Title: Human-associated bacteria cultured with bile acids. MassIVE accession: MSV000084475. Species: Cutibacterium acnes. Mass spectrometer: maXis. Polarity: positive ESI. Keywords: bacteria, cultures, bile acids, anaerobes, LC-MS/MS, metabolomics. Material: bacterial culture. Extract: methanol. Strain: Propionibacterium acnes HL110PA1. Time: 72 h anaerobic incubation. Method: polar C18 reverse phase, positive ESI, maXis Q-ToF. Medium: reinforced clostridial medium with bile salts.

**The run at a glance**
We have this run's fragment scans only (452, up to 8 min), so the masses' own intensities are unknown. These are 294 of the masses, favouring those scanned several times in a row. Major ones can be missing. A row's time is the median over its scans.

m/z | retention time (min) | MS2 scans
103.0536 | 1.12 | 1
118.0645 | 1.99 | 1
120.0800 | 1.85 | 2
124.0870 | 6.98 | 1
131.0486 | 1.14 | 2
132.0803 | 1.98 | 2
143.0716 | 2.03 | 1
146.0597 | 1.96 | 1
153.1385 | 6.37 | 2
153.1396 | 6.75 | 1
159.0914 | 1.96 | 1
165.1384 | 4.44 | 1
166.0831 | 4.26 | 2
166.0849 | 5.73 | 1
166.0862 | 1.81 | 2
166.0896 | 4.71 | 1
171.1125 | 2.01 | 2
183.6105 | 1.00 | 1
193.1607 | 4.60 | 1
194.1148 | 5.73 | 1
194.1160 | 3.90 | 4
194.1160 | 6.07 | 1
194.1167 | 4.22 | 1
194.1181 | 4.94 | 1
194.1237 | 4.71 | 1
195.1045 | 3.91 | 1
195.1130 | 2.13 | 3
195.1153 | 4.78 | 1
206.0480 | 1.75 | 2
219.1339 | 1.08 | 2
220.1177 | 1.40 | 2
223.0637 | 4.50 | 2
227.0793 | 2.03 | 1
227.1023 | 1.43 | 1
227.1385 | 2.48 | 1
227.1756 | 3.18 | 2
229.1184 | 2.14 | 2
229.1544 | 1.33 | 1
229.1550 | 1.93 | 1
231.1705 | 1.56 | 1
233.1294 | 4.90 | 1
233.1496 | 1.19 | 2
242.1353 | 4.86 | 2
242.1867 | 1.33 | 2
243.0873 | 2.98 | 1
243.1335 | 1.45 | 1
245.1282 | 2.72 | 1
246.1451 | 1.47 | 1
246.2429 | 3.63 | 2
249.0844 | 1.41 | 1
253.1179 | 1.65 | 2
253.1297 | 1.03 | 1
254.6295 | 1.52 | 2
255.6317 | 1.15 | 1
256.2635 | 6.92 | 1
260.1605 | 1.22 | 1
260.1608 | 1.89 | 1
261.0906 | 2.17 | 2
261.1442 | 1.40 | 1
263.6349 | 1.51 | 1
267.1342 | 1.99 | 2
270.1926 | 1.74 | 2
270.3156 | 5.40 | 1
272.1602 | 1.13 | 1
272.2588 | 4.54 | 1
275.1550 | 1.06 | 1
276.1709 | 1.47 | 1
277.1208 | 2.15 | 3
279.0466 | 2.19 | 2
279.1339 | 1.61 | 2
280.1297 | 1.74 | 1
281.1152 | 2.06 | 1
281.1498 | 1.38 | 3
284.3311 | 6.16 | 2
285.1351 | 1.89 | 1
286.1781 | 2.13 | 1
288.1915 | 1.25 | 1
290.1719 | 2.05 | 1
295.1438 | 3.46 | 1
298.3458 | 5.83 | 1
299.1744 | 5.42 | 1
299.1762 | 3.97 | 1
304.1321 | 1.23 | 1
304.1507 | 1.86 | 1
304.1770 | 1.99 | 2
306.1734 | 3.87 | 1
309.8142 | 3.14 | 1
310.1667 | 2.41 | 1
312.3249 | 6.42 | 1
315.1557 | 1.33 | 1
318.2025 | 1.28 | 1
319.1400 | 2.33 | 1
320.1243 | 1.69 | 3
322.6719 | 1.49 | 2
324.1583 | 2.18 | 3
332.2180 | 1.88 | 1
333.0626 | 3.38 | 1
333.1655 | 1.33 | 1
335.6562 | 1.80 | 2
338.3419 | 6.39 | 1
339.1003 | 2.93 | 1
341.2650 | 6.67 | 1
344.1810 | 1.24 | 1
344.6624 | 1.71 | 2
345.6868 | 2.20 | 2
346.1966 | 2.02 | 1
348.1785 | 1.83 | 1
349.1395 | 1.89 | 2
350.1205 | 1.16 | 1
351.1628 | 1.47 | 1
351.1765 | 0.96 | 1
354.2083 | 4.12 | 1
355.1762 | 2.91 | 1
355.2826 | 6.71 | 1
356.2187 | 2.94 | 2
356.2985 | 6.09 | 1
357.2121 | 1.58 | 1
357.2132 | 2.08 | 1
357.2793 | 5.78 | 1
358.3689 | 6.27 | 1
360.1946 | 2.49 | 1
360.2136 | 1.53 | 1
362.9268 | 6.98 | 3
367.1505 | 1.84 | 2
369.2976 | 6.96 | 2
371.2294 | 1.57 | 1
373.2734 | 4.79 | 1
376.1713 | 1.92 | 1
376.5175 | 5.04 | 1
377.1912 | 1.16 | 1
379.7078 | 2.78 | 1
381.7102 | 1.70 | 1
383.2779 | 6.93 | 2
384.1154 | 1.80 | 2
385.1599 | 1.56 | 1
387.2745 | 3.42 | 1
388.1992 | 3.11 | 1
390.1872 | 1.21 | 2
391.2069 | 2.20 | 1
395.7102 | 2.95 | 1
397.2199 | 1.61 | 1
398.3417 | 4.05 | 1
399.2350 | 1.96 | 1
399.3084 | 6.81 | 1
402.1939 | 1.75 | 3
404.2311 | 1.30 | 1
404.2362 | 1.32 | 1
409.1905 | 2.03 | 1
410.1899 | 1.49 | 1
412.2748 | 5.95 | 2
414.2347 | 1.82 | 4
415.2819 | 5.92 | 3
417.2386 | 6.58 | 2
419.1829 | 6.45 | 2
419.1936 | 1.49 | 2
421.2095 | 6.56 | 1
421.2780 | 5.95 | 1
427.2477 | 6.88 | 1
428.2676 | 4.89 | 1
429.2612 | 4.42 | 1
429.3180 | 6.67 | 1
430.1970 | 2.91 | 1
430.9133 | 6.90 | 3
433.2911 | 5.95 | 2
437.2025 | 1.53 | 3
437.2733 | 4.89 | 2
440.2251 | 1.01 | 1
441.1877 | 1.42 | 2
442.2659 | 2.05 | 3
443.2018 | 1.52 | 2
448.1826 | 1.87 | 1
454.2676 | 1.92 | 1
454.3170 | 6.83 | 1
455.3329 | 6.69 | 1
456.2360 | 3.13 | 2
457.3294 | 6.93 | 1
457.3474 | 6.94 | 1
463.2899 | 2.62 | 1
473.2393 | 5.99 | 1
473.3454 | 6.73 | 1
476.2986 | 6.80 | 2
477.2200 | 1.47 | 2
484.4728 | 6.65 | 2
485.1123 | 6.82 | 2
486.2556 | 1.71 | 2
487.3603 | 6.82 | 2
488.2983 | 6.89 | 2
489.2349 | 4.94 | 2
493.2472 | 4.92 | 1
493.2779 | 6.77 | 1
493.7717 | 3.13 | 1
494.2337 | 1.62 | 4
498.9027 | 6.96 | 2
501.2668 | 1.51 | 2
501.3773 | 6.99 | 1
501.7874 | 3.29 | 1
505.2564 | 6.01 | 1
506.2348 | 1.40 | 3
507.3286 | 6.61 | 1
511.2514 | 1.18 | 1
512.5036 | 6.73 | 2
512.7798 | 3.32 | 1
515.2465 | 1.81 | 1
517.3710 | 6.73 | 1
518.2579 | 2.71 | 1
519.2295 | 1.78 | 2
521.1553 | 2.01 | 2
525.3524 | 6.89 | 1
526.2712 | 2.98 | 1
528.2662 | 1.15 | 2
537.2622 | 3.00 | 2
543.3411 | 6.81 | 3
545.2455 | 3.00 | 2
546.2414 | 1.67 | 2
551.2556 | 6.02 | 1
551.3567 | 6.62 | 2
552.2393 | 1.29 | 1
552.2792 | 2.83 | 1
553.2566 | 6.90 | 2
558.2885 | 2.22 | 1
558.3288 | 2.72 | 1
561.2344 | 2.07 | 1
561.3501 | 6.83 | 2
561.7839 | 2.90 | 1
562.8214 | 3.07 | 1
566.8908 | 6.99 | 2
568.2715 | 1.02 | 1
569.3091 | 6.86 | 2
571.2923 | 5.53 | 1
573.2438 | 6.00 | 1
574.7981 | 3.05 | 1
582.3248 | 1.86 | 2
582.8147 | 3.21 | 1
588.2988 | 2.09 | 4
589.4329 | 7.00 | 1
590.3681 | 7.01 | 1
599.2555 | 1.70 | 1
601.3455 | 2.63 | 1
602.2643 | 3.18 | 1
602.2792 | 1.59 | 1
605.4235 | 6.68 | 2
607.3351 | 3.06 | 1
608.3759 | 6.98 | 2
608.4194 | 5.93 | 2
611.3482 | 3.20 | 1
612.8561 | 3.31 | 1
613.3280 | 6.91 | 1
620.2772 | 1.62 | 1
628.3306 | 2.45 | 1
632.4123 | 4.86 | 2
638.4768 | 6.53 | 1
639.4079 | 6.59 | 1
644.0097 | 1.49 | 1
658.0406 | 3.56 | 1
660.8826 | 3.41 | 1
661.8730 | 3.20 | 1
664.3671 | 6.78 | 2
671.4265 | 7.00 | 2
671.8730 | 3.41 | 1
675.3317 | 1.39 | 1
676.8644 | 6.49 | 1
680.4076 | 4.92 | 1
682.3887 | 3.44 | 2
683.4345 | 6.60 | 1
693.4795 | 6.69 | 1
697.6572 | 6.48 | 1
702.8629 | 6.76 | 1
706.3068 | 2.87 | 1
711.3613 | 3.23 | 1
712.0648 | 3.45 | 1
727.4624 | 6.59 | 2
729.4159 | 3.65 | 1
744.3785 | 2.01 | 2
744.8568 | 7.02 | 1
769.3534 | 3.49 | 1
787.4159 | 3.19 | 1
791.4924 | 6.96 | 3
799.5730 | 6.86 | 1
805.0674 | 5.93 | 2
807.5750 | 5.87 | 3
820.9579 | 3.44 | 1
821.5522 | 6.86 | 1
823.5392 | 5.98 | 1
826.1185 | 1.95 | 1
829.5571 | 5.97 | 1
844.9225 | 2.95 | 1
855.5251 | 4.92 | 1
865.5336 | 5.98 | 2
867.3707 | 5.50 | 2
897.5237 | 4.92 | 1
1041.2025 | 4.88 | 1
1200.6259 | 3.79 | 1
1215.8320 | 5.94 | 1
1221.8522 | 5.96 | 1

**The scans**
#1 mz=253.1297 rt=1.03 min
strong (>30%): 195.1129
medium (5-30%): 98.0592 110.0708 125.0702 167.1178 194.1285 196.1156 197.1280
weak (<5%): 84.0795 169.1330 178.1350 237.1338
Tentatively Pro-His, O=C(O)C(Cc1cnc[nH]1)NC(=O)C1CCCN1 or a related isomer (C11H16N4O3, [M+H]+). Likely class: Carboxylic acids and derivatives.
Ranked candidates for C11H16N4O3 [M+H]+: Pro-His, O=C(O)C(Cc1cnc[nH]1)NC(=O)C1CCCN1 (39%) | Histidylproline, NC(Cc1c[nH]cn1)C(=O)N1CCCC1C(=O)O (6%) | not listed (55%)
Peak assignments: 98.0592 = C5H8NO+ | 110.0708 = C5H8N3+ | 125.0702 = C6H9N2O+ | 167.1178 = C9H15N2O+ | 194.1285 = C10H16N3O+ | 195.1129 = C10H15N2O2+ | 197.1280 = C10H17N2O2+

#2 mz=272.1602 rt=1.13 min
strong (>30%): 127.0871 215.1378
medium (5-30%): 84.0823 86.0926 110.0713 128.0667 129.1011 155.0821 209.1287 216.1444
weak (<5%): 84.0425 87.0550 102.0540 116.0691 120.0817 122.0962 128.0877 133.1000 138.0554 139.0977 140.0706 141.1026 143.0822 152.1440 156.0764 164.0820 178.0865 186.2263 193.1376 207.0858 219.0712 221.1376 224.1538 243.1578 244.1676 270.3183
Tentatively Gly-Pro-Val, CC(C)C(NC(=O)C1CCCN1C(=O)CN)C(=O)O or a related isomer (C12H21N3O4, [M+H]+).
Peak assignments: 102.0540 = C4H8NO2+ | 110.0713 = C5H8N3+ | 127.0871 = C6H11N2O+ | 140.0706 = C7H10NO2+ | 141.1026 = C7H13N2O+ | 155.0821 = C7H11N2O2+ | 156.0764 = C6H10N3O2+ | 209.1287 = C11H17N2O2+ | 215.1378 = C10H19N2O3+

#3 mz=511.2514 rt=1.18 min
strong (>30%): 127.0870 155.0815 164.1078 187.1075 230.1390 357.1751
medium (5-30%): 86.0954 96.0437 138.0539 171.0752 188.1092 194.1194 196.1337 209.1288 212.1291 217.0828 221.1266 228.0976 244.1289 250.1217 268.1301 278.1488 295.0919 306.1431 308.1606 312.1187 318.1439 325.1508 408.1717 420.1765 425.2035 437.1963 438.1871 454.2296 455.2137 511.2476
Tentatively CC(NC(=O)C1CCCN1C(=O)CNC(=O)C1CC(O)CN1C(=O)C1CCCN1C(=O)CN)C(=O)O or a related isomer (C22H34N6O8, [M+H]+).
Peak assignments: 96.0437 = C5H6NO+ | 127.0870 = C6H11N2O+ | 155.0815 = C7H11N2O2+ | 164.1078 = C10H14NO+ | 187.1075 = C8H15N2O3+ | 196.1337 = C11H18NO2+ | 209.1288 = C11H17N2O2+ | 212.1291 = C11H18NO3+ | 228.0976 = C9H14N3O4+ | 244.1289 = C10H18N3O4+ | 250.1217 = C17H16NO+ | 268.1301 = C12H18N3O4+ | 278.1488 = C14H20N3O3+ | 295.0919 = C13H15N2O6+ | 308.1606 = C15H22N3O4+ | 312.1187 = C13H18N3O6+ | 318.1439 = C16H20N3O4+ | 325.1508 = C14H21N4O5+ | 357.1751 = C15H25N4O6+ | 420.1765 = C20H26N3O7+ | 425.2035 = C19H29N4O7+ | 438.1871 = C20H28N3O8+ | 454.2296 = C20H32N5O7+ | 455.2137 = C20H31N4O8+ | 511.2476 = C22H35N6O8+ (precursor)

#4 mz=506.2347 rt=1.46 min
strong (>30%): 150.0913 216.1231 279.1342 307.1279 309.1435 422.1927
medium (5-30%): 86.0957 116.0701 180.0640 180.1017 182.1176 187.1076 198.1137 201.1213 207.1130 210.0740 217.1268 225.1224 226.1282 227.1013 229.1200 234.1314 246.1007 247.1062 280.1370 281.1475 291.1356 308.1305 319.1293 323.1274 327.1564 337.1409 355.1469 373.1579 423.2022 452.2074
C21H36N3O11+; most likely C21H35N3O11 as [M+H]+. No structure assigned.
Ranked candidates for C21H35N3O11 [M+H]+: CC(C)C(NCC(=O)C(O)C(O)C(O)CO)C(=O)NC(CCC(=O)O)C(=O)N1CCCC1C(=O)O (in silico) (13%) | not listed (87%)
Peak assignments: 86.0957 = C5H12N+ | 116.0701 = C5H10NO2+ | 150.0913 = C9H12NO+ | 180.1017 = C10H14NO2+ | 182.1176 = C10H16NO2+ | 187.1076 = C8H15N2O3+ | 207.1130 = C11H15N2O2+ | 216.1231 = C10H18NO4+ | 225.1224 = C11H17N2O3+ | 227.1013 = C10H15N2O4+ | 246.1007 = C13H14N2O3+• | 247.1062 = C13H15N2O3+ | 279.1342 = C14H19N2O4+ | 309.1435 = C15H21N2O5+ | 327.1564 = C15H23N2O6+ | 422.1927 = C20H28N3O7+ | 423.2022 = C20H29N3O7+•

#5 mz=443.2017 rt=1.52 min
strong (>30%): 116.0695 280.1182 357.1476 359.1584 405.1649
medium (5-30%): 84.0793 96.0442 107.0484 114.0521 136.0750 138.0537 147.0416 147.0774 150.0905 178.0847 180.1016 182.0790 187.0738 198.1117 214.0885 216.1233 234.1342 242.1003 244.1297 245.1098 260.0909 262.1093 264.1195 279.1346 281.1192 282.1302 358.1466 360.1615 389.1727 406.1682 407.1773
C20H31N2O9+; most likely C20H30N2O9 as [M+H]+. No structure assigned.
Ranked candidates for C20H30N2O9 [M+H]+: CC(C)C(NC(=O)C(Cc1ccc(O)cc1)NCC(=O)C(O)C(O)C(O)CO)C(=O)O (in silico) (6%) | CC(C)C(NC(=O)C(Cc1ccc(O)cc1)NCC1(O)OC(CO)C(O)C1O)C(=O)O (in silico) (5%) | not listed (89%)
Peak assignments: 96.0442 = C5H6NO+ | 107.0484 = C7H7O+ | 136.0750 = C8H10NO+ | 147.0774 = C5H11N2O3+ | 150.0905 = C9H12NO+ | 180.1016 = C10H14NO2+ | 198.1117 = C10H16NO3+ | 216.1233 = C10H18NO4+ | 234.1342 = C10H20NO5+ | 262.1093 = C17H14N2O+• | 279.1346 = C14H19N2O4+ | 280.1182 = C14H18NO5+ | 359.1584 = C19H23N2O5+ | 389.1727 = C20H25N2O6+

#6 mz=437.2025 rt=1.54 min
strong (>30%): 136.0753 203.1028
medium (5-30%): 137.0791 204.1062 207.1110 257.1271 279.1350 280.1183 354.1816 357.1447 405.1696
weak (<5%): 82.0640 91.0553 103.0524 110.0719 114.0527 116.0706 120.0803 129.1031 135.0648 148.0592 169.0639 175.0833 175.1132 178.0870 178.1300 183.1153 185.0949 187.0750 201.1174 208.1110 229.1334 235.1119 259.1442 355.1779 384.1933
C20H29N4O7+; most likely C20H28N4O7 as [M+H]+. No structure assigned. Likely class: Polypeptides.
Peak assignments: 136.0753 = C8H10NO+ | 203.1028 = C8H15N2O4+ | 229.1334 = C14H17N2O+ | 257.1271 = C15H17N2O2+ | 259.1442 = C15H19N2O2+ | 279.1350 = C14H19N2O4+ | 280.1183 = C14H18NO5+ | 357.1447 = C19H21N2O5+

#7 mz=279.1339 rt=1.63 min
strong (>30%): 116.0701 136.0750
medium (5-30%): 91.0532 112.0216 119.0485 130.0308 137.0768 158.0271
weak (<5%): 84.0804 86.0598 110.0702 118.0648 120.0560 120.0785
[M+H]+ of C14H18N2O4: tyrosyl-proline, NC(Cc1ccc(O)cc1)C(=O)N1CCCC1C(=O)O, or an isomer much like it. Likely class: Carboxylic acids and derivatives.
Peak assignments: 84.0804 = C5H10N+ | 91.0532 = C7H7+ | 116.0701 = C5H10NO2+ | 119.0485 = C8H7O+ | 136.0750 = C8H10NO+

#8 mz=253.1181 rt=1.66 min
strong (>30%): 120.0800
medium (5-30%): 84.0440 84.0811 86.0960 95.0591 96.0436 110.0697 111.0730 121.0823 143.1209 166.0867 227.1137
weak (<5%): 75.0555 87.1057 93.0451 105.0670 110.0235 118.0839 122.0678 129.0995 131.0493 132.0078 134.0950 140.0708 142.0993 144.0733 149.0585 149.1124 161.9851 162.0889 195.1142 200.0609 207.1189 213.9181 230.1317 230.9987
Tentatively Ser-phe, NC(CO)C(=O)NC(Cc1ccccc1)C(=O)O or a related isomer (C12H16N2O4, [M+H]+).
Ranked candidates for C12H16N2O4 [M+H]+: Ser-phe, NC(CO)C(=O)NC(Cc1ccccc1)C(=O)O (27%) | H-Phe-Ser-OH, NC(Cc1ccccc1)C(=O)NC(CO)C(=O)O (5%) | not listed (68%)
Peak assignments: 84.0440 = C4H6NO+ | 84.0811 = C5H10N+ | 86.0960 = C5H12N+ | 96.0436 = C5H6NO+ | 120.0800 = C8H10N+ | 131.0493 = C9H7O+ | 166.0867 = C9H12NO2+

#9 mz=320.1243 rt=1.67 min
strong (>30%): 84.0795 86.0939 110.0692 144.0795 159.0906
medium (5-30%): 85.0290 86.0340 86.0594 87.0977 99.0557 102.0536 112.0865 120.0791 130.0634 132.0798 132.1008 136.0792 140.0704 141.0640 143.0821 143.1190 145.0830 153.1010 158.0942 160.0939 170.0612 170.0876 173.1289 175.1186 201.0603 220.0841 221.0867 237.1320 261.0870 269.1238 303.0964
C15H18N3O5+; most likely C15H17N3O5 as [M+H]+. No structure assigned.

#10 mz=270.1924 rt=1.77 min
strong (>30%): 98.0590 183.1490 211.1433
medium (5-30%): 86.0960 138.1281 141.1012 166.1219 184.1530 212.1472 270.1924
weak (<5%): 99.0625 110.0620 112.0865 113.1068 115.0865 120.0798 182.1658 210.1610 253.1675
C12H24N5O2+; most likely C12H23N5O2 as [M+H]+. No structure assigned.
Ranked candidates for C12H23N5O2 [M+H]+: cyclo(L-Leu-Arg), CC(C)CC1NC(=O)C(CCCNC(=N)N)NC1=O (44%) | CCC(C)C1NC(=O)C(CCCNC(=N)N)NC1=O (in silico) (7%) | not listed (49%)
Peak assignments: 86.0960 = C5H12N+ | 113.1068 = C6H13N2+ | 138.1281 = C9H16N+ | 166.1219 = C10H16NO+ | 182.1658 = C10H20N3+ | 183.1490 = C10H19N2O+ | 211.1433 = C11H19N2O2+ | 270.1924 = C12H24N5O2+ (precursor)

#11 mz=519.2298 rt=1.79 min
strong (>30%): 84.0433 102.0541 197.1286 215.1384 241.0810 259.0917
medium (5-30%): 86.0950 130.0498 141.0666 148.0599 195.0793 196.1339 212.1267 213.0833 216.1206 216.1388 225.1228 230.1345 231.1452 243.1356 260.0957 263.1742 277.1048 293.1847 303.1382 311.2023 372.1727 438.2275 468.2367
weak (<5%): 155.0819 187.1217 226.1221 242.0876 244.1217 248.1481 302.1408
C21H35N4O11+; most likely C21H34N4O11 as [M+H]+. No structure assigned. Likely class: Polypeptides.
Ranked candidates for C21H34N4O11 [M+H]+: CC(C)CC(NC(=O)C(N)CCC(=O)O)C(=O)NC(CCC(=O)O)C(=O)NC(CCC(=O)O)C(=O)O (in silico) (15%) | not listed (85%)
Peak assignments: 102.0541 = C4H8NO2+ | 130.0498 = C5H8NO3+ | 141.0666 = C6H9N2O2+ | 148.0599 = C5H10NO4+ | 155.0819 = C7H11N2O2+ | 196.1339 = C11H18NO2+ | 197.1286 = C10H17N2O2+ | 213.0833 = C4H13N4O6+ | 215.1384 = C10H19N2O3+ | 225.1228 = C11H17N2O3+ | 231.1452 = C9H19N4O3+ | 241.0810 = C10H13N2O5+ | 242.0876 = C7H16NO8+ | 243.1356 = C14H17N3O+• | 259.0917 = C10H15N2O6+ | 263.1742 = C15H23N2O2+ | 293.1847 = C16H25N2O3+ | 303.1382 = C9H23N2O9+

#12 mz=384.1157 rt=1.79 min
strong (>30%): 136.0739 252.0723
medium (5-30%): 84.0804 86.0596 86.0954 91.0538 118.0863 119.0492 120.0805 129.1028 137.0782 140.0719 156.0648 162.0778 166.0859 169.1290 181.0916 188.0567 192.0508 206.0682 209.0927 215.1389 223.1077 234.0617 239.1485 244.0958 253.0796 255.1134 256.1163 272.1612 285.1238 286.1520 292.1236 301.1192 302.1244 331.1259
[M+H]+ of C14H17N5O8, probably S-N6-succinyladenosine, O=C(O)CC(Nc1ncnc2c1ncn2C1OC(CO)C(O)C1O)C(=O)O. Likely class: Purine nucleosides.
Ranked candidates for C14H17N5O8 [M+H]+: S-N6-succinyladenosine, O=C(O)CC(Nc1ncnc2c1ncn2C1OC(CO)C(O)C1O)C(=O)O (77%) | not listed (23%)
Peak assignments: 84.0804 = C5H10N+ | 86.0596 = C4H8NO+ | 91.0538 = C7H7+ | 118.0863 = C5H12NO2+ | 119.0492 = C8H7O+ | 120.0805 = C8H10N+ | 129.1028 = C6H13N2O+ | 156.0648 = C7H10NO3+ | 162.0778 = C7H8N5+ | 166.0859 = C9H12NO2+ | 188.0567 = C8H6N5O+ | 206.0682 = C8H8N5O2+ | 209.0927 = C10H13N2O3+ | 223.1077 = C11H15N2O3+ | 252.0723 = C9H10N5O4+ (piece *n1cnc2c(NC(CC(=O)O)C(=O)O)ncnc21)

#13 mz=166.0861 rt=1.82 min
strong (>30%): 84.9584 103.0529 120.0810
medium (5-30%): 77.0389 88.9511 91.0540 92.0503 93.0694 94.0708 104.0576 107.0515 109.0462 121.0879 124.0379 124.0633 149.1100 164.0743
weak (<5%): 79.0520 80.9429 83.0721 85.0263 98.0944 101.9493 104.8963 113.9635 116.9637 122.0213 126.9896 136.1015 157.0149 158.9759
[M+H]+ of C9H11NO2, probably Phenylalanine, NC(Cc1ccccc1)C(=O)O. A better scan would help confirm this.
Ranked candidates for C9H11NO2 [M+H]+: Phenylalanine, NC(Cc1ccccc1)C(=O)O (82%) | not listed (18%)
Peak assignments: 77.0389 = C6H5+ phenyl | 91.0540 = C7H7+ benzyl/tropylium | 92.0503 = C6H6N+ | 93.0694 = C7H9+ (piece *Cc1ccccc1) | 120.0810 = C8H10N+ phenylalanine immonium

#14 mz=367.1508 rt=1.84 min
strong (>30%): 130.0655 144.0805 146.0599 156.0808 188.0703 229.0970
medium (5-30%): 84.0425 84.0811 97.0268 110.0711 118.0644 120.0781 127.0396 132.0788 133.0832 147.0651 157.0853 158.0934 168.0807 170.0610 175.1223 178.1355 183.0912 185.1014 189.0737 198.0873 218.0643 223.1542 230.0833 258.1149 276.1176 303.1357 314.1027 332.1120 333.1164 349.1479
Tentatively 1-beta-D-Glucopyranosyl-L-tryptophan, NC(Cc1cn(C2OC(CO)C(O)C(O)C2O)c2ccccc12)C(=O)O (C17H22N2O7, [M+H]+). Likely class: Nucleoside and nucleotide analogues.
Ranked candidates for C17H22N2O7 [M+H]+: 1-beta-D-Glucopyranosyl-L-tryptophan, NC(Cc1cn(C2OC(CO)C(O)C(O)C2O)c2ccccc12)C(=O)O (68%) | Tryptophan 2-C-mannoside, NC(Cc1c(C2OC(CO)C(O)C(O)C2O)[nH]c2ccccc12)C(=O)O (9%) | not listed (23%)
Peak assignments: 84.0811 = C5H10N+ | 118.0644 = C8H8N+ | 127.0396 = C6H7O3+ | 130.0655 = C9H8N+ | 144.0805 = C10H10N+ | 146.0599 = C9H8NO+ | 156.0808 = C11H10N+ | 168.0807 = C12H10N+ | 170.0610 = C11H8NO+ | 175.1223 = C11H15N2+ | 178.1355 = C12H18O+• | 183.0912 = C12H11N2+ | 188.0703 = C11H10NO2+ | 229.0970 = C13H13N2O2+ | 303.1357 = C16H19N2O4+ | 314.1027 = C17H16NO5+ | 332.1120 = C17H18NO6+

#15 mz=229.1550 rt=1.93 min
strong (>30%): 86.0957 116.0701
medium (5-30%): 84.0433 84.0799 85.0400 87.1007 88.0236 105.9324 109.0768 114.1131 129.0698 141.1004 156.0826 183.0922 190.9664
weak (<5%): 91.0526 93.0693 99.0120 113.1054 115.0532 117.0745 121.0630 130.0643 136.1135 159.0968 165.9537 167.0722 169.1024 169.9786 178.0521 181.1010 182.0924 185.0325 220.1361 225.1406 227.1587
Tentatively H-Ile-Pro-OH, CCC(C)C(N)C(=O)N1CCCC1C(=O)O or a related isomer (C11H20N2O3, [M+H]+).
Ranked candidates for C11H20N2O3 [M+H]+: H-Ile-Pro-OH, CCC(C)C(N)C(=O)N1CCCC1C(=O)O (16%) | Leucylproline, CC(C)CC(N)C(=O)N1CCCC1C(=O)O (6%) | not listed (78%)
Peak assignments: 84.0799 = C5H10N+ | 85.0400 = C3H5N2O+ | 86.0957 = C5H12N+ | 109.0768 = C6H9N2+ | 116.0701 = C5H10NO2+ | 129.0698 = C10H9+ | 130.0643 = C9H8N+

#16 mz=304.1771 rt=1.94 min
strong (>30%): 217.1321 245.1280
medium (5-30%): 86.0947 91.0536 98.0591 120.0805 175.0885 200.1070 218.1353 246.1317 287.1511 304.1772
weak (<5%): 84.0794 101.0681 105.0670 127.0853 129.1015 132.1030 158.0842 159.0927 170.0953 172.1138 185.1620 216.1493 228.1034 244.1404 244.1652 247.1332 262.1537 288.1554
[M+H]+ of C15H21N5O2; probably N=C(N)NCCCC1NC(=O)C(Cc2ccccc2)NC1=O or a near isomer.
Peak assignments: 91.0536 = C7H7+ | 98.0591 = C5H8NO+ | 120.0805 = C8H10N+ | 200.1070 = C13H14NO+ | 217.1321 = C11H15N5+• | 245.1280 = C14H17N2O2+ | 287.1511 = C15H19N4O2+ | 304.1772 = C15H22N5O2+ (precursor)

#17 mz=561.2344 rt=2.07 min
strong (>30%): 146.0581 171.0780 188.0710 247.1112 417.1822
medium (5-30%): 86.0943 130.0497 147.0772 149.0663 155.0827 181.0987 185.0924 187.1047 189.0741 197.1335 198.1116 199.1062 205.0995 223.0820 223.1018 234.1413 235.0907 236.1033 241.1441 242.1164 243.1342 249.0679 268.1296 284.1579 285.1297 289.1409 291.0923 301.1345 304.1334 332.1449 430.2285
[M+NH4]+ of C23H34N3O10P; probably phosphoramidon, CC(C)CC(NP(=O)(O)OC1OC(C)C(O)C(O)C1O)C(=O)NC(Cc1c[nH]c2ccccc12)C(=O)O or a near isomer. A better scan would help confirm this.
Ranked candidates for C23H34N3O10P [M+NH4]+: phosphoramidon, CC(C)CC(NP(=O)(O)OC1OC(C)C(O)C(O)C1O)C(=O)NC(Cc1c[nH]c2ccccc12)C(=O)O (40%) | not listed (60%)
Peak assignments: 130.0497 = C5H8NO3+ | 147.0772 = C5H11N2O3+ | 155.0827 = C5H16O3P+ | 171.0780 = C5H16O4P+ | 181.0987 = C7H18O3P+ | 185.0924 = C8H13N2O3+ | 188.0710 = C11H10NO2+ | 197.1335 = C15H17+ | 198.1116 = C10H16NO3+ | 205.0995 = C9H18O3P+ | 417.1822 = C21H28N3O4P+•

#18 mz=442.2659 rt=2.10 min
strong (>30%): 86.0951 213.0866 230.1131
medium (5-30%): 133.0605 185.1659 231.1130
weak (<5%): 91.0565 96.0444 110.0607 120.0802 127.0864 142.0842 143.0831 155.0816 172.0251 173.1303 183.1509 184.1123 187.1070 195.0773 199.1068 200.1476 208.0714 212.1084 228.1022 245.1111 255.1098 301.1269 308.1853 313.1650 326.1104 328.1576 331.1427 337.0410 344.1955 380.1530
C20H36N5O6+; most likely C20H35N5O6 as [M+H]+. No structure assigned.
Ranked candidates for C20H35N5O6 [M+H]+: CC(C)CC(N)C(=O)NC(C(=O)N1CCCC1C(=O)NC(CC(N)=O)C(=O)O)C(C)C (in silico) (9%) | CCC(C)C(N)C(=O)NC(C(=O)N1CCCC1C(=O)NC(CC(N)=O)C(=O)O)C(C)C (in silico) (6%) | not listed (85%)
Peak assignments: 120.0802 = C8H10N+ | 127.0864 = C6H11N2O+ | 133.0605 = C4H9N2O3+ | 185.1659 = C10H21N2O+ | 213.0866 = C9H13N2O4+ | 230.1131 = C9H16N3O4+ | 231.1130 = C13H15N2O2+

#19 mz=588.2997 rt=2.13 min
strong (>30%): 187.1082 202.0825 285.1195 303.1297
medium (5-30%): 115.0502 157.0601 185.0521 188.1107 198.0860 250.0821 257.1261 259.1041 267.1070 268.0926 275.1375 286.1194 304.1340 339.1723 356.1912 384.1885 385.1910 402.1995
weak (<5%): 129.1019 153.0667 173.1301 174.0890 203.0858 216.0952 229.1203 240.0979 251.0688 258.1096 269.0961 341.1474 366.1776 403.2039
C24H42N7O10+; most likely C24H41N7O10 as [M+H]+. No structure assigned.
Peak assignments: 115.0502 = C4H7N2O2+ | 129.1019 = C6H13N2O+ | 157.0601 = C6H9N2O3+ | 187.1082 = C8H15N2O3+ | 198.0860 = C6H10N6O2+• | 259.1041 = C9H15N4O5+ | 267.1070 = C10H19O8+ | 286.1194 = C15H16N3O3+ | 402.1995 = C16H28N5O7+

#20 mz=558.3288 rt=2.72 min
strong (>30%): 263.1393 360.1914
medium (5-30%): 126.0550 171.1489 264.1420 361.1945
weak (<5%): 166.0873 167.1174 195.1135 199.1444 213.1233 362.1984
[M+H]+ of C29H43N5O6; probably CC(C)C(N)C(=O)NC(C(=O)N1CCCC1C(=O)N1CCCC1C(=O)NC(Cc1ccccc1)C(=O)O)C(C)C or a near isomer. Likely class: Polypeptides.
Peak assignments: 126.0550 = C6H8NO2+ | 171.1489 = C9H19N2O+ | 195.1135 = C10H15N2O2+ | 199.1444 = C10H19N2O2+ | 263.1393 = C14H19N2O3+ | 360.1914 = C19H26N3O4+

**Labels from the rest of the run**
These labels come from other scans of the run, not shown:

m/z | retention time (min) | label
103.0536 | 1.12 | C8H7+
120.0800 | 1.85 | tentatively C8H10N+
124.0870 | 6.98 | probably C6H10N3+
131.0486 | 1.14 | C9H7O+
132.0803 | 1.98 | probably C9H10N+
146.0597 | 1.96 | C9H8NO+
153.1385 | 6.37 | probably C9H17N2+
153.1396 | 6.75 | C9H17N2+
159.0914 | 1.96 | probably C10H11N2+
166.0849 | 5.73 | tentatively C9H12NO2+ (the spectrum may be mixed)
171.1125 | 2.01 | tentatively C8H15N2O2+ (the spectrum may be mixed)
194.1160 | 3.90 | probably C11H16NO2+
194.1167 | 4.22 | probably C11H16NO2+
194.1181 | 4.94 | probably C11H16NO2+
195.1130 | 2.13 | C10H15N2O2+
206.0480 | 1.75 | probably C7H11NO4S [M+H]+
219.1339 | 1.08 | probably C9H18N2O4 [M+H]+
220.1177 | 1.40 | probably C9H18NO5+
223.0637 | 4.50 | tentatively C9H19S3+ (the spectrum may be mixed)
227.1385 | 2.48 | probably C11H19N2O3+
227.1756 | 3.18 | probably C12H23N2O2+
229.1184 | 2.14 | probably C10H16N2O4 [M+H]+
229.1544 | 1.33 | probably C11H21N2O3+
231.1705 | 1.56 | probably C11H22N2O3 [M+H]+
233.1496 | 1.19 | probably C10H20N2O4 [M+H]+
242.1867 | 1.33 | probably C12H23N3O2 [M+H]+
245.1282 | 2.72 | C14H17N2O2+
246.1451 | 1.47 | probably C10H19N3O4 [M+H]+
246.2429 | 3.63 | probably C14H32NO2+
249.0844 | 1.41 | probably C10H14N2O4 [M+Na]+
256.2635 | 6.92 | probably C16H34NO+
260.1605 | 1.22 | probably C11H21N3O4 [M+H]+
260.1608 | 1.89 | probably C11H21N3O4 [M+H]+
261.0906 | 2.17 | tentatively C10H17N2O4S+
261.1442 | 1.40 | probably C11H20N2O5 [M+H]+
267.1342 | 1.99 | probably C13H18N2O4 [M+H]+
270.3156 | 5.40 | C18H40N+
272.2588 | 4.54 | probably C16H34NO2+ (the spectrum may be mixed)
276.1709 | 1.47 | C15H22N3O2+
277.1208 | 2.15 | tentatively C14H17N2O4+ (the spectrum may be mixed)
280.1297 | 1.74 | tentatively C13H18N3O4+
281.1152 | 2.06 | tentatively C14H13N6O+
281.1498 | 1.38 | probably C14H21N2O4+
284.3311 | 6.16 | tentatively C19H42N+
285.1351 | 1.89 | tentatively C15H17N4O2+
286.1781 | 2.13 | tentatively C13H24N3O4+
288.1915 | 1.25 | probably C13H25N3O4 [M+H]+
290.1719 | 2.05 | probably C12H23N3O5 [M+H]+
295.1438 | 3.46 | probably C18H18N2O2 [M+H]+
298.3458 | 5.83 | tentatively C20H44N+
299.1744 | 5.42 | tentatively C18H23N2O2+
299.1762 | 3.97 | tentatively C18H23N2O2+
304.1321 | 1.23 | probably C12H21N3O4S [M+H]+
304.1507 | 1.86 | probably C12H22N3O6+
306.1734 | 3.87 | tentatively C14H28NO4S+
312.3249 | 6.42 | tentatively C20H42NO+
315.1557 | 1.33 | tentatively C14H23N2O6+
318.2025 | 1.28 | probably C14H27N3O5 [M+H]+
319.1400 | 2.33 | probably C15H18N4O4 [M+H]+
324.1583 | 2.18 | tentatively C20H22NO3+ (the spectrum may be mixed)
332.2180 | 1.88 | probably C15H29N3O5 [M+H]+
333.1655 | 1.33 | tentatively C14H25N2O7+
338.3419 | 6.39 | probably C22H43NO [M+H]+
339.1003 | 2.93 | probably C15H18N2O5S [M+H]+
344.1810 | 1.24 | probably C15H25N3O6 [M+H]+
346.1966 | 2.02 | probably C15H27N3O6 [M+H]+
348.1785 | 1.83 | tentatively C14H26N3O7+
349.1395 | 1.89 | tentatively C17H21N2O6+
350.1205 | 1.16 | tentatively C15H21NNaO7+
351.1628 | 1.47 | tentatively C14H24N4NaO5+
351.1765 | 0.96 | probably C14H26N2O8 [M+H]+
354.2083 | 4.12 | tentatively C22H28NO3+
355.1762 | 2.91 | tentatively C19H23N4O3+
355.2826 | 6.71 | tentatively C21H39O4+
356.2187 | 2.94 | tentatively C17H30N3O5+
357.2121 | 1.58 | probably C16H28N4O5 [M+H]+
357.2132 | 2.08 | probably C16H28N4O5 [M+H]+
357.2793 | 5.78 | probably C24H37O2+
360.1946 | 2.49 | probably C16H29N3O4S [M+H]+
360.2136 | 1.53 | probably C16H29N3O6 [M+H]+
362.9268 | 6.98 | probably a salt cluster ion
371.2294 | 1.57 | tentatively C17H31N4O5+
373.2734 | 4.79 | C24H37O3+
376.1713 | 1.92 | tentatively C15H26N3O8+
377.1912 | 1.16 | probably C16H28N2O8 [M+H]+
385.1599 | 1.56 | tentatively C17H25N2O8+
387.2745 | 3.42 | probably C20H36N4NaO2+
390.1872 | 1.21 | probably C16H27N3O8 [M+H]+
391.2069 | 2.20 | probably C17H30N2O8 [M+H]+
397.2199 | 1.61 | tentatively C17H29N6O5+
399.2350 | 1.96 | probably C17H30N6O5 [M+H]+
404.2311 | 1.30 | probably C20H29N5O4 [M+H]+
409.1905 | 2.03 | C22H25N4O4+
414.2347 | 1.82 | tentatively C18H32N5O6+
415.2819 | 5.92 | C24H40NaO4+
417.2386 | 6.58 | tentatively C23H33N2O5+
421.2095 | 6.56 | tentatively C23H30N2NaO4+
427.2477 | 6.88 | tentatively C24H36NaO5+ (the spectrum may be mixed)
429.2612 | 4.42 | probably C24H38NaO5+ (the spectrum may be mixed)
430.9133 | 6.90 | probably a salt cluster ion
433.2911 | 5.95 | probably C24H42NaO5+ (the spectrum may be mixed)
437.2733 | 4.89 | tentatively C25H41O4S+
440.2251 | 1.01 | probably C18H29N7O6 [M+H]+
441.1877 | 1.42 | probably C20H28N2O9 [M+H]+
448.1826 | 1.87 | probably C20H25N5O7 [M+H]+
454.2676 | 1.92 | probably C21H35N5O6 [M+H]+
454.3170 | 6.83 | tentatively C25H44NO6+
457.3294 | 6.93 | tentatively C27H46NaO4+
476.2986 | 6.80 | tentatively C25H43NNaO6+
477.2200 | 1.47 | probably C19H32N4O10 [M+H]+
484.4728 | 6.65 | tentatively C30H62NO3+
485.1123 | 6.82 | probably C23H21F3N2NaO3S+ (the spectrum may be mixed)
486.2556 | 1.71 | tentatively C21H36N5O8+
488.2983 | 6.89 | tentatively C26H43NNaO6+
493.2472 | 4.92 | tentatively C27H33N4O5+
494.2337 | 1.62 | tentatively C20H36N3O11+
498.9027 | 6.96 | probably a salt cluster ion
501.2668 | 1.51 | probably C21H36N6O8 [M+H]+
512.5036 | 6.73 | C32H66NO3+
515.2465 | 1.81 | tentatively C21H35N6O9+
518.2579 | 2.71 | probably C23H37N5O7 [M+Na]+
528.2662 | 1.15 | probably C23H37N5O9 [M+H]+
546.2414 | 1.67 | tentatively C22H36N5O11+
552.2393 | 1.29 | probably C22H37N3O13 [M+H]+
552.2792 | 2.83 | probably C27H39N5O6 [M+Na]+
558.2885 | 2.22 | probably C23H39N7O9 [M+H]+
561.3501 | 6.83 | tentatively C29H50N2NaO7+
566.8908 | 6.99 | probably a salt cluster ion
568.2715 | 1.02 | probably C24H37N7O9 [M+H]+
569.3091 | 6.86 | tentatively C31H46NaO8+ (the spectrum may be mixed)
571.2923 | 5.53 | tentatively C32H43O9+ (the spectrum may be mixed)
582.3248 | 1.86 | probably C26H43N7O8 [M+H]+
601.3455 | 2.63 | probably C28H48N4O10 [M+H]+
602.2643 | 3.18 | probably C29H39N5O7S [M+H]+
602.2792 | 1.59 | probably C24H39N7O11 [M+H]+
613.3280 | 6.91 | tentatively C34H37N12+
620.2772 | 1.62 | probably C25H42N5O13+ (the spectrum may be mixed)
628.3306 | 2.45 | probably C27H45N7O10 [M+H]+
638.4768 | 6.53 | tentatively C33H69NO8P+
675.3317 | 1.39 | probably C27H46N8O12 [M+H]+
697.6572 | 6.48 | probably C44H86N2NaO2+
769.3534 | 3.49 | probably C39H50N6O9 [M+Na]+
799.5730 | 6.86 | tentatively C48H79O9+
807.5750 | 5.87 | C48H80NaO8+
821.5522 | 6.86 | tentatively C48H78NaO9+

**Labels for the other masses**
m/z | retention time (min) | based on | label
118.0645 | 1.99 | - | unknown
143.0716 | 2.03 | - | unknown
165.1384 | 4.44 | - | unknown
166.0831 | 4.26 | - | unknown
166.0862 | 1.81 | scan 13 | likely Phenylalanine, C9H11NO2 [M+H]+
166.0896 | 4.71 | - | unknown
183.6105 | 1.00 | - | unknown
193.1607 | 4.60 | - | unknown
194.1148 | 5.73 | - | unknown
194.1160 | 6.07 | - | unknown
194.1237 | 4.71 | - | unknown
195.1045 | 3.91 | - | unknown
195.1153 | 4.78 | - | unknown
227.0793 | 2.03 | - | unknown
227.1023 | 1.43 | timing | probably [M+H]+ of the molecule that gives 249.0844 (C10H14N2O4)
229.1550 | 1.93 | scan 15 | tentatively H-Ile-Pro-OH or an isomer, C11H20N2O3 [M+H]+
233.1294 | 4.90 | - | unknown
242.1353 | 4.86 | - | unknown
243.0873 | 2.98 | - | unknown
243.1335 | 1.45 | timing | probably [M+H-H2O]+ of the molecule that gives 261.1442 (C11H20N2O5)
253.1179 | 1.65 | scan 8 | tentatively Ser-phe or an isomer, C12H16N2O4 [M+H]+
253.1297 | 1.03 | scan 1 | tentatively Pro-His or an isomer, C11H16N4O3 [M+H]+
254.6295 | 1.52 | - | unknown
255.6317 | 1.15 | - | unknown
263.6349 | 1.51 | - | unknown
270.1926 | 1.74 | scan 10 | probably C12H23N5O2 [M+H]+
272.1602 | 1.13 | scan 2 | tentatively Gly-Pro-Val or an isomer, C12H21N3O4 [M+H]+
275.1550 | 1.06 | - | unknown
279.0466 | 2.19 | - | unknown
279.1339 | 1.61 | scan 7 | tyrosyl-proline or an isomer, C14H18N2O4 [M+H]+
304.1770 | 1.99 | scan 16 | likely N=C(N)NCCCC1NC(=O)C(Cc2ccccc2)NC1=O or an isomer, C15H21N5O2 [M+H]+
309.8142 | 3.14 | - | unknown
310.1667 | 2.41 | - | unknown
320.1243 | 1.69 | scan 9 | probably C15H17N3O5 [M+H]+
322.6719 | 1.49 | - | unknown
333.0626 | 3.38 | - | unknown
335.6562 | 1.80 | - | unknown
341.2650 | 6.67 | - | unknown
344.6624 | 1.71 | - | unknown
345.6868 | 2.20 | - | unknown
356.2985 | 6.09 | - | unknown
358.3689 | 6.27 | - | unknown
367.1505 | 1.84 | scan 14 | tentatively 1-beta-D-Glucopyranosyl-L-tryptophan, C17H22N2O7 [M+H]+
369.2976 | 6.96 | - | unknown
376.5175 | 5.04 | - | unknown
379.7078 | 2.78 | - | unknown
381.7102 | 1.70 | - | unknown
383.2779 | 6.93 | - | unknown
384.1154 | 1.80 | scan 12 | likely S-N6-succinyladenosine, C14H17N5O8 [M+H]+
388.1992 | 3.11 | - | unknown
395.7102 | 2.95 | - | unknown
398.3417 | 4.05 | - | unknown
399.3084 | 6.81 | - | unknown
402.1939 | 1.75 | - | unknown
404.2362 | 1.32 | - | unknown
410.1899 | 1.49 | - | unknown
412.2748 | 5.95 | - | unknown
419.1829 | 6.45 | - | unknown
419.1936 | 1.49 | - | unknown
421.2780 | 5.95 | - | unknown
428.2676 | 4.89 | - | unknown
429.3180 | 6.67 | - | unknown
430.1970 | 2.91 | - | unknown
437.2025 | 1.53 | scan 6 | probably C20H28N4O7 [M+H]+
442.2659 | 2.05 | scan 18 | probably C20H35N5O6 [M+H]+
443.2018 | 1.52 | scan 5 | probably C20H30N2O9 [M+H]+
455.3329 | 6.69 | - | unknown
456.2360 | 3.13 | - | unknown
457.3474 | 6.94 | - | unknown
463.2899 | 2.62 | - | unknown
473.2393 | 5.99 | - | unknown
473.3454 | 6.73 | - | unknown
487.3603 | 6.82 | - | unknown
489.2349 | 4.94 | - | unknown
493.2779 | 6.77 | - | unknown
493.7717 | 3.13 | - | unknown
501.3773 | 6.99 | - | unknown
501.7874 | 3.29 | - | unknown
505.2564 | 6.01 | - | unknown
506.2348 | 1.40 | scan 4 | probably C21H35N3O11 [M+H]+
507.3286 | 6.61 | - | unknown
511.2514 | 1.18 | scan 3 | tentatively CC(NC(=O)C1CCCN1C(=O)CNC(=O)C1CC(O)CN1C(=O)C1CCCN1C(=O)CN)C(=O)O or an isomer, C22H34N6O8 [M+H]+
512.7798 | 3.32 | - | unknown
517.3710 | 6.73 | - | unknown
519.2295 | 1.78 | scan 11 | probably C21H34N4O11 [M+H]+
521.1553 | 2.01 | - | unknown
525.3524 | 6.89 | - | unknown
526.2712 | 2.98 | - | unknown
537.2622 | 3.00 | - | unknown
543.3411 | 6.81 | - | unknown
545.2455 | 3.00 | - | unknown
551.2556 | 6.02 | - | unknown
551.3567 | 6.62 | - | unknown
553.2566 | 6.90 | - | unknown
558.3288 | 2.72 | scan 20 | likely CC(C)C(N)C(=O)NC(C(=O)N1CCCC1C(=O)N1CCCC1C(=O)NC(Cc1ccccc1)C(=O)O)C(C)C or an isomer, C29H43N5O6 [M+H]+
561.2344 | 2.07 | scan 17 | likely phosphoramidon or an isomer, C23H34N3O10P [M+NH4]+
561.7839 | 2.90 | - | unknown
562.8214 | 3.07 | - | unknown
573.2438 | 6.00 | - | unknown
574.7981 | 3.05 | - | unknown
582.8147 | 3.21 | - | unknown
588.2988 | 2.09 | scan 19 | probably C24H41N7O10 [M+H]+
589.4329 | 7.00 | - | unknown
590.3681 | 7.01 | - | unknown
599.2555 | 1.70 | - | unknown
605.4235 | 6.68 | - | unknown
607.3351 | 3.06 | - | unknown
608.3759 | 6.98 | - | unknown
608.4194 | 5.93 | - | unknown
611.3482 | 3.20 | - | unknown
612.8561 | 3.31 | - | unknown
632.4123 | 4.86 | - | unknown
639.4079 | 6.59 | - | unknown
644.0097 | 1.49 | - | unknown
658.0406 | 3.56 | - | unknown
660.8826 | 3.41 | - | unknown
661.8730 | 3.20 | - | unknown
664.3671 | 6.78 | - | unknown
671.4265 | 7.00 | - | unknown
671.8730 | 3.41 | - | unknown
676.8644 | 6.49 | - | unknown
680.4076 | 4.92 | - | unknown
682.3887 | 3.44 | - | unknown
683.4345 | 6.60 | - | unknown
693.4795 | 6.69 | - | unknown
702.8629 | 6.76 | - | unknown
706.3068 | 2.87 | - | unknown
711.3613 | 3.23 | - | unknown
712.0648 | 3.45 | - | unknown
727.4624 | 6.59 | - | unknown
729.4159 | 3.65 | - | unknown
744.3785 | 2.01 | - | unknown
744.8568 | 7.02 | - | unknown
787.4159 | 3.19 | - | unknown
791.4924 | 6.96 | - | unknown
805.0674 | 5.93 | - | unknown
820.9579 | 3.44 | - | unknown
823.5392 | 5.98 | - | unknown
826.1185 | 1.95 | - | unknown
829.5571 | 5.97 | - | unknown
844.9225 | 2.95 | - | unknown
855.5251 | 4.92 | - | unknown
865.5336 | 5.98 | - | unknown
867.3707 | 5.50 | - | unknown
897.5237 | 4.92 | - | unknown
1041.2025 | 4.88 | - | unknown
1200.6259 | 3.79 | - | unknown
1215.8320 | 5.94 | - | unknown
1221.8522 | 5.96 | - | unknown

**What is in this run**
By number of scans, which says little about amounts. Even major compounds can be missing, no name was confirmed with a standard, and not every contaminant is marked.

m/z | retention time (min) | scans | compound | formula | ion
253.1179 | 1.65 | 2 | tentatively Ser-phe or an isomer | C12H16N2O4 | [M+H]+
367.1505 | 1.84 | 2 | tentatively 1-beta-D-Glucopyranosyl-L-tryptophan | C17H22N2O7 | [M+H]+
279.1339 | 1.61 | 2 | tyrosyl-proline or an isomer | C14H18N2O4 | [M+H]+
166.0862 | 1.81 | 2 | likely Phenylalanine | C9H11NO2 | [M+H]+
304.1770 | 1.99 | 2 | likely N=C(N)NCCCC1NC(=O)C(Cc2ccccc2)NC1=O or an isomer | C15H21N5O2 | [M+H]+
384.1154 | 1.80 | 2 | likely S-N6-succinyladenosine | C14H17N5O8 | [M+H]+
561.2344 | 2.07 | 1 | likely phosphoramidon or an isomer | C23H34N3O10P | [M+NH4]+
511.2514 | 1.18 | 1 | tentatively CC(NC(=O)C1CCCN1C(=O)CNC(=O)C1CC(O)CN1C(=O)C1CCCN1C(=O)CN)C(=O)O or an isomer | C22H34N6O8 | [M+H]+
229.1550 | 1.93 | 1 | tentatively H-Ile-Pro-OH or an isomer | C11H20N2O3 | [M+H]+
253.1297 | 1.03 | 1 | tentatively Pro-His or an isomer | C11H16N4O3 | [M+H]+
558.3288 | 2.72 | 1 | likely CC(C)C(N)C(=O)NC(C(=O)N1CCCC1C(=O)N1CCCC1C(=O)NC(Cc1ccccc1)C(=O)O)C(C)C or an isomer | C29H43N5O6 | [M+H]+
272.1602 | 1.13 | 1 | tentatively Gly-Pro-Val or an isomer | C12H21N3O4 | [M+H]+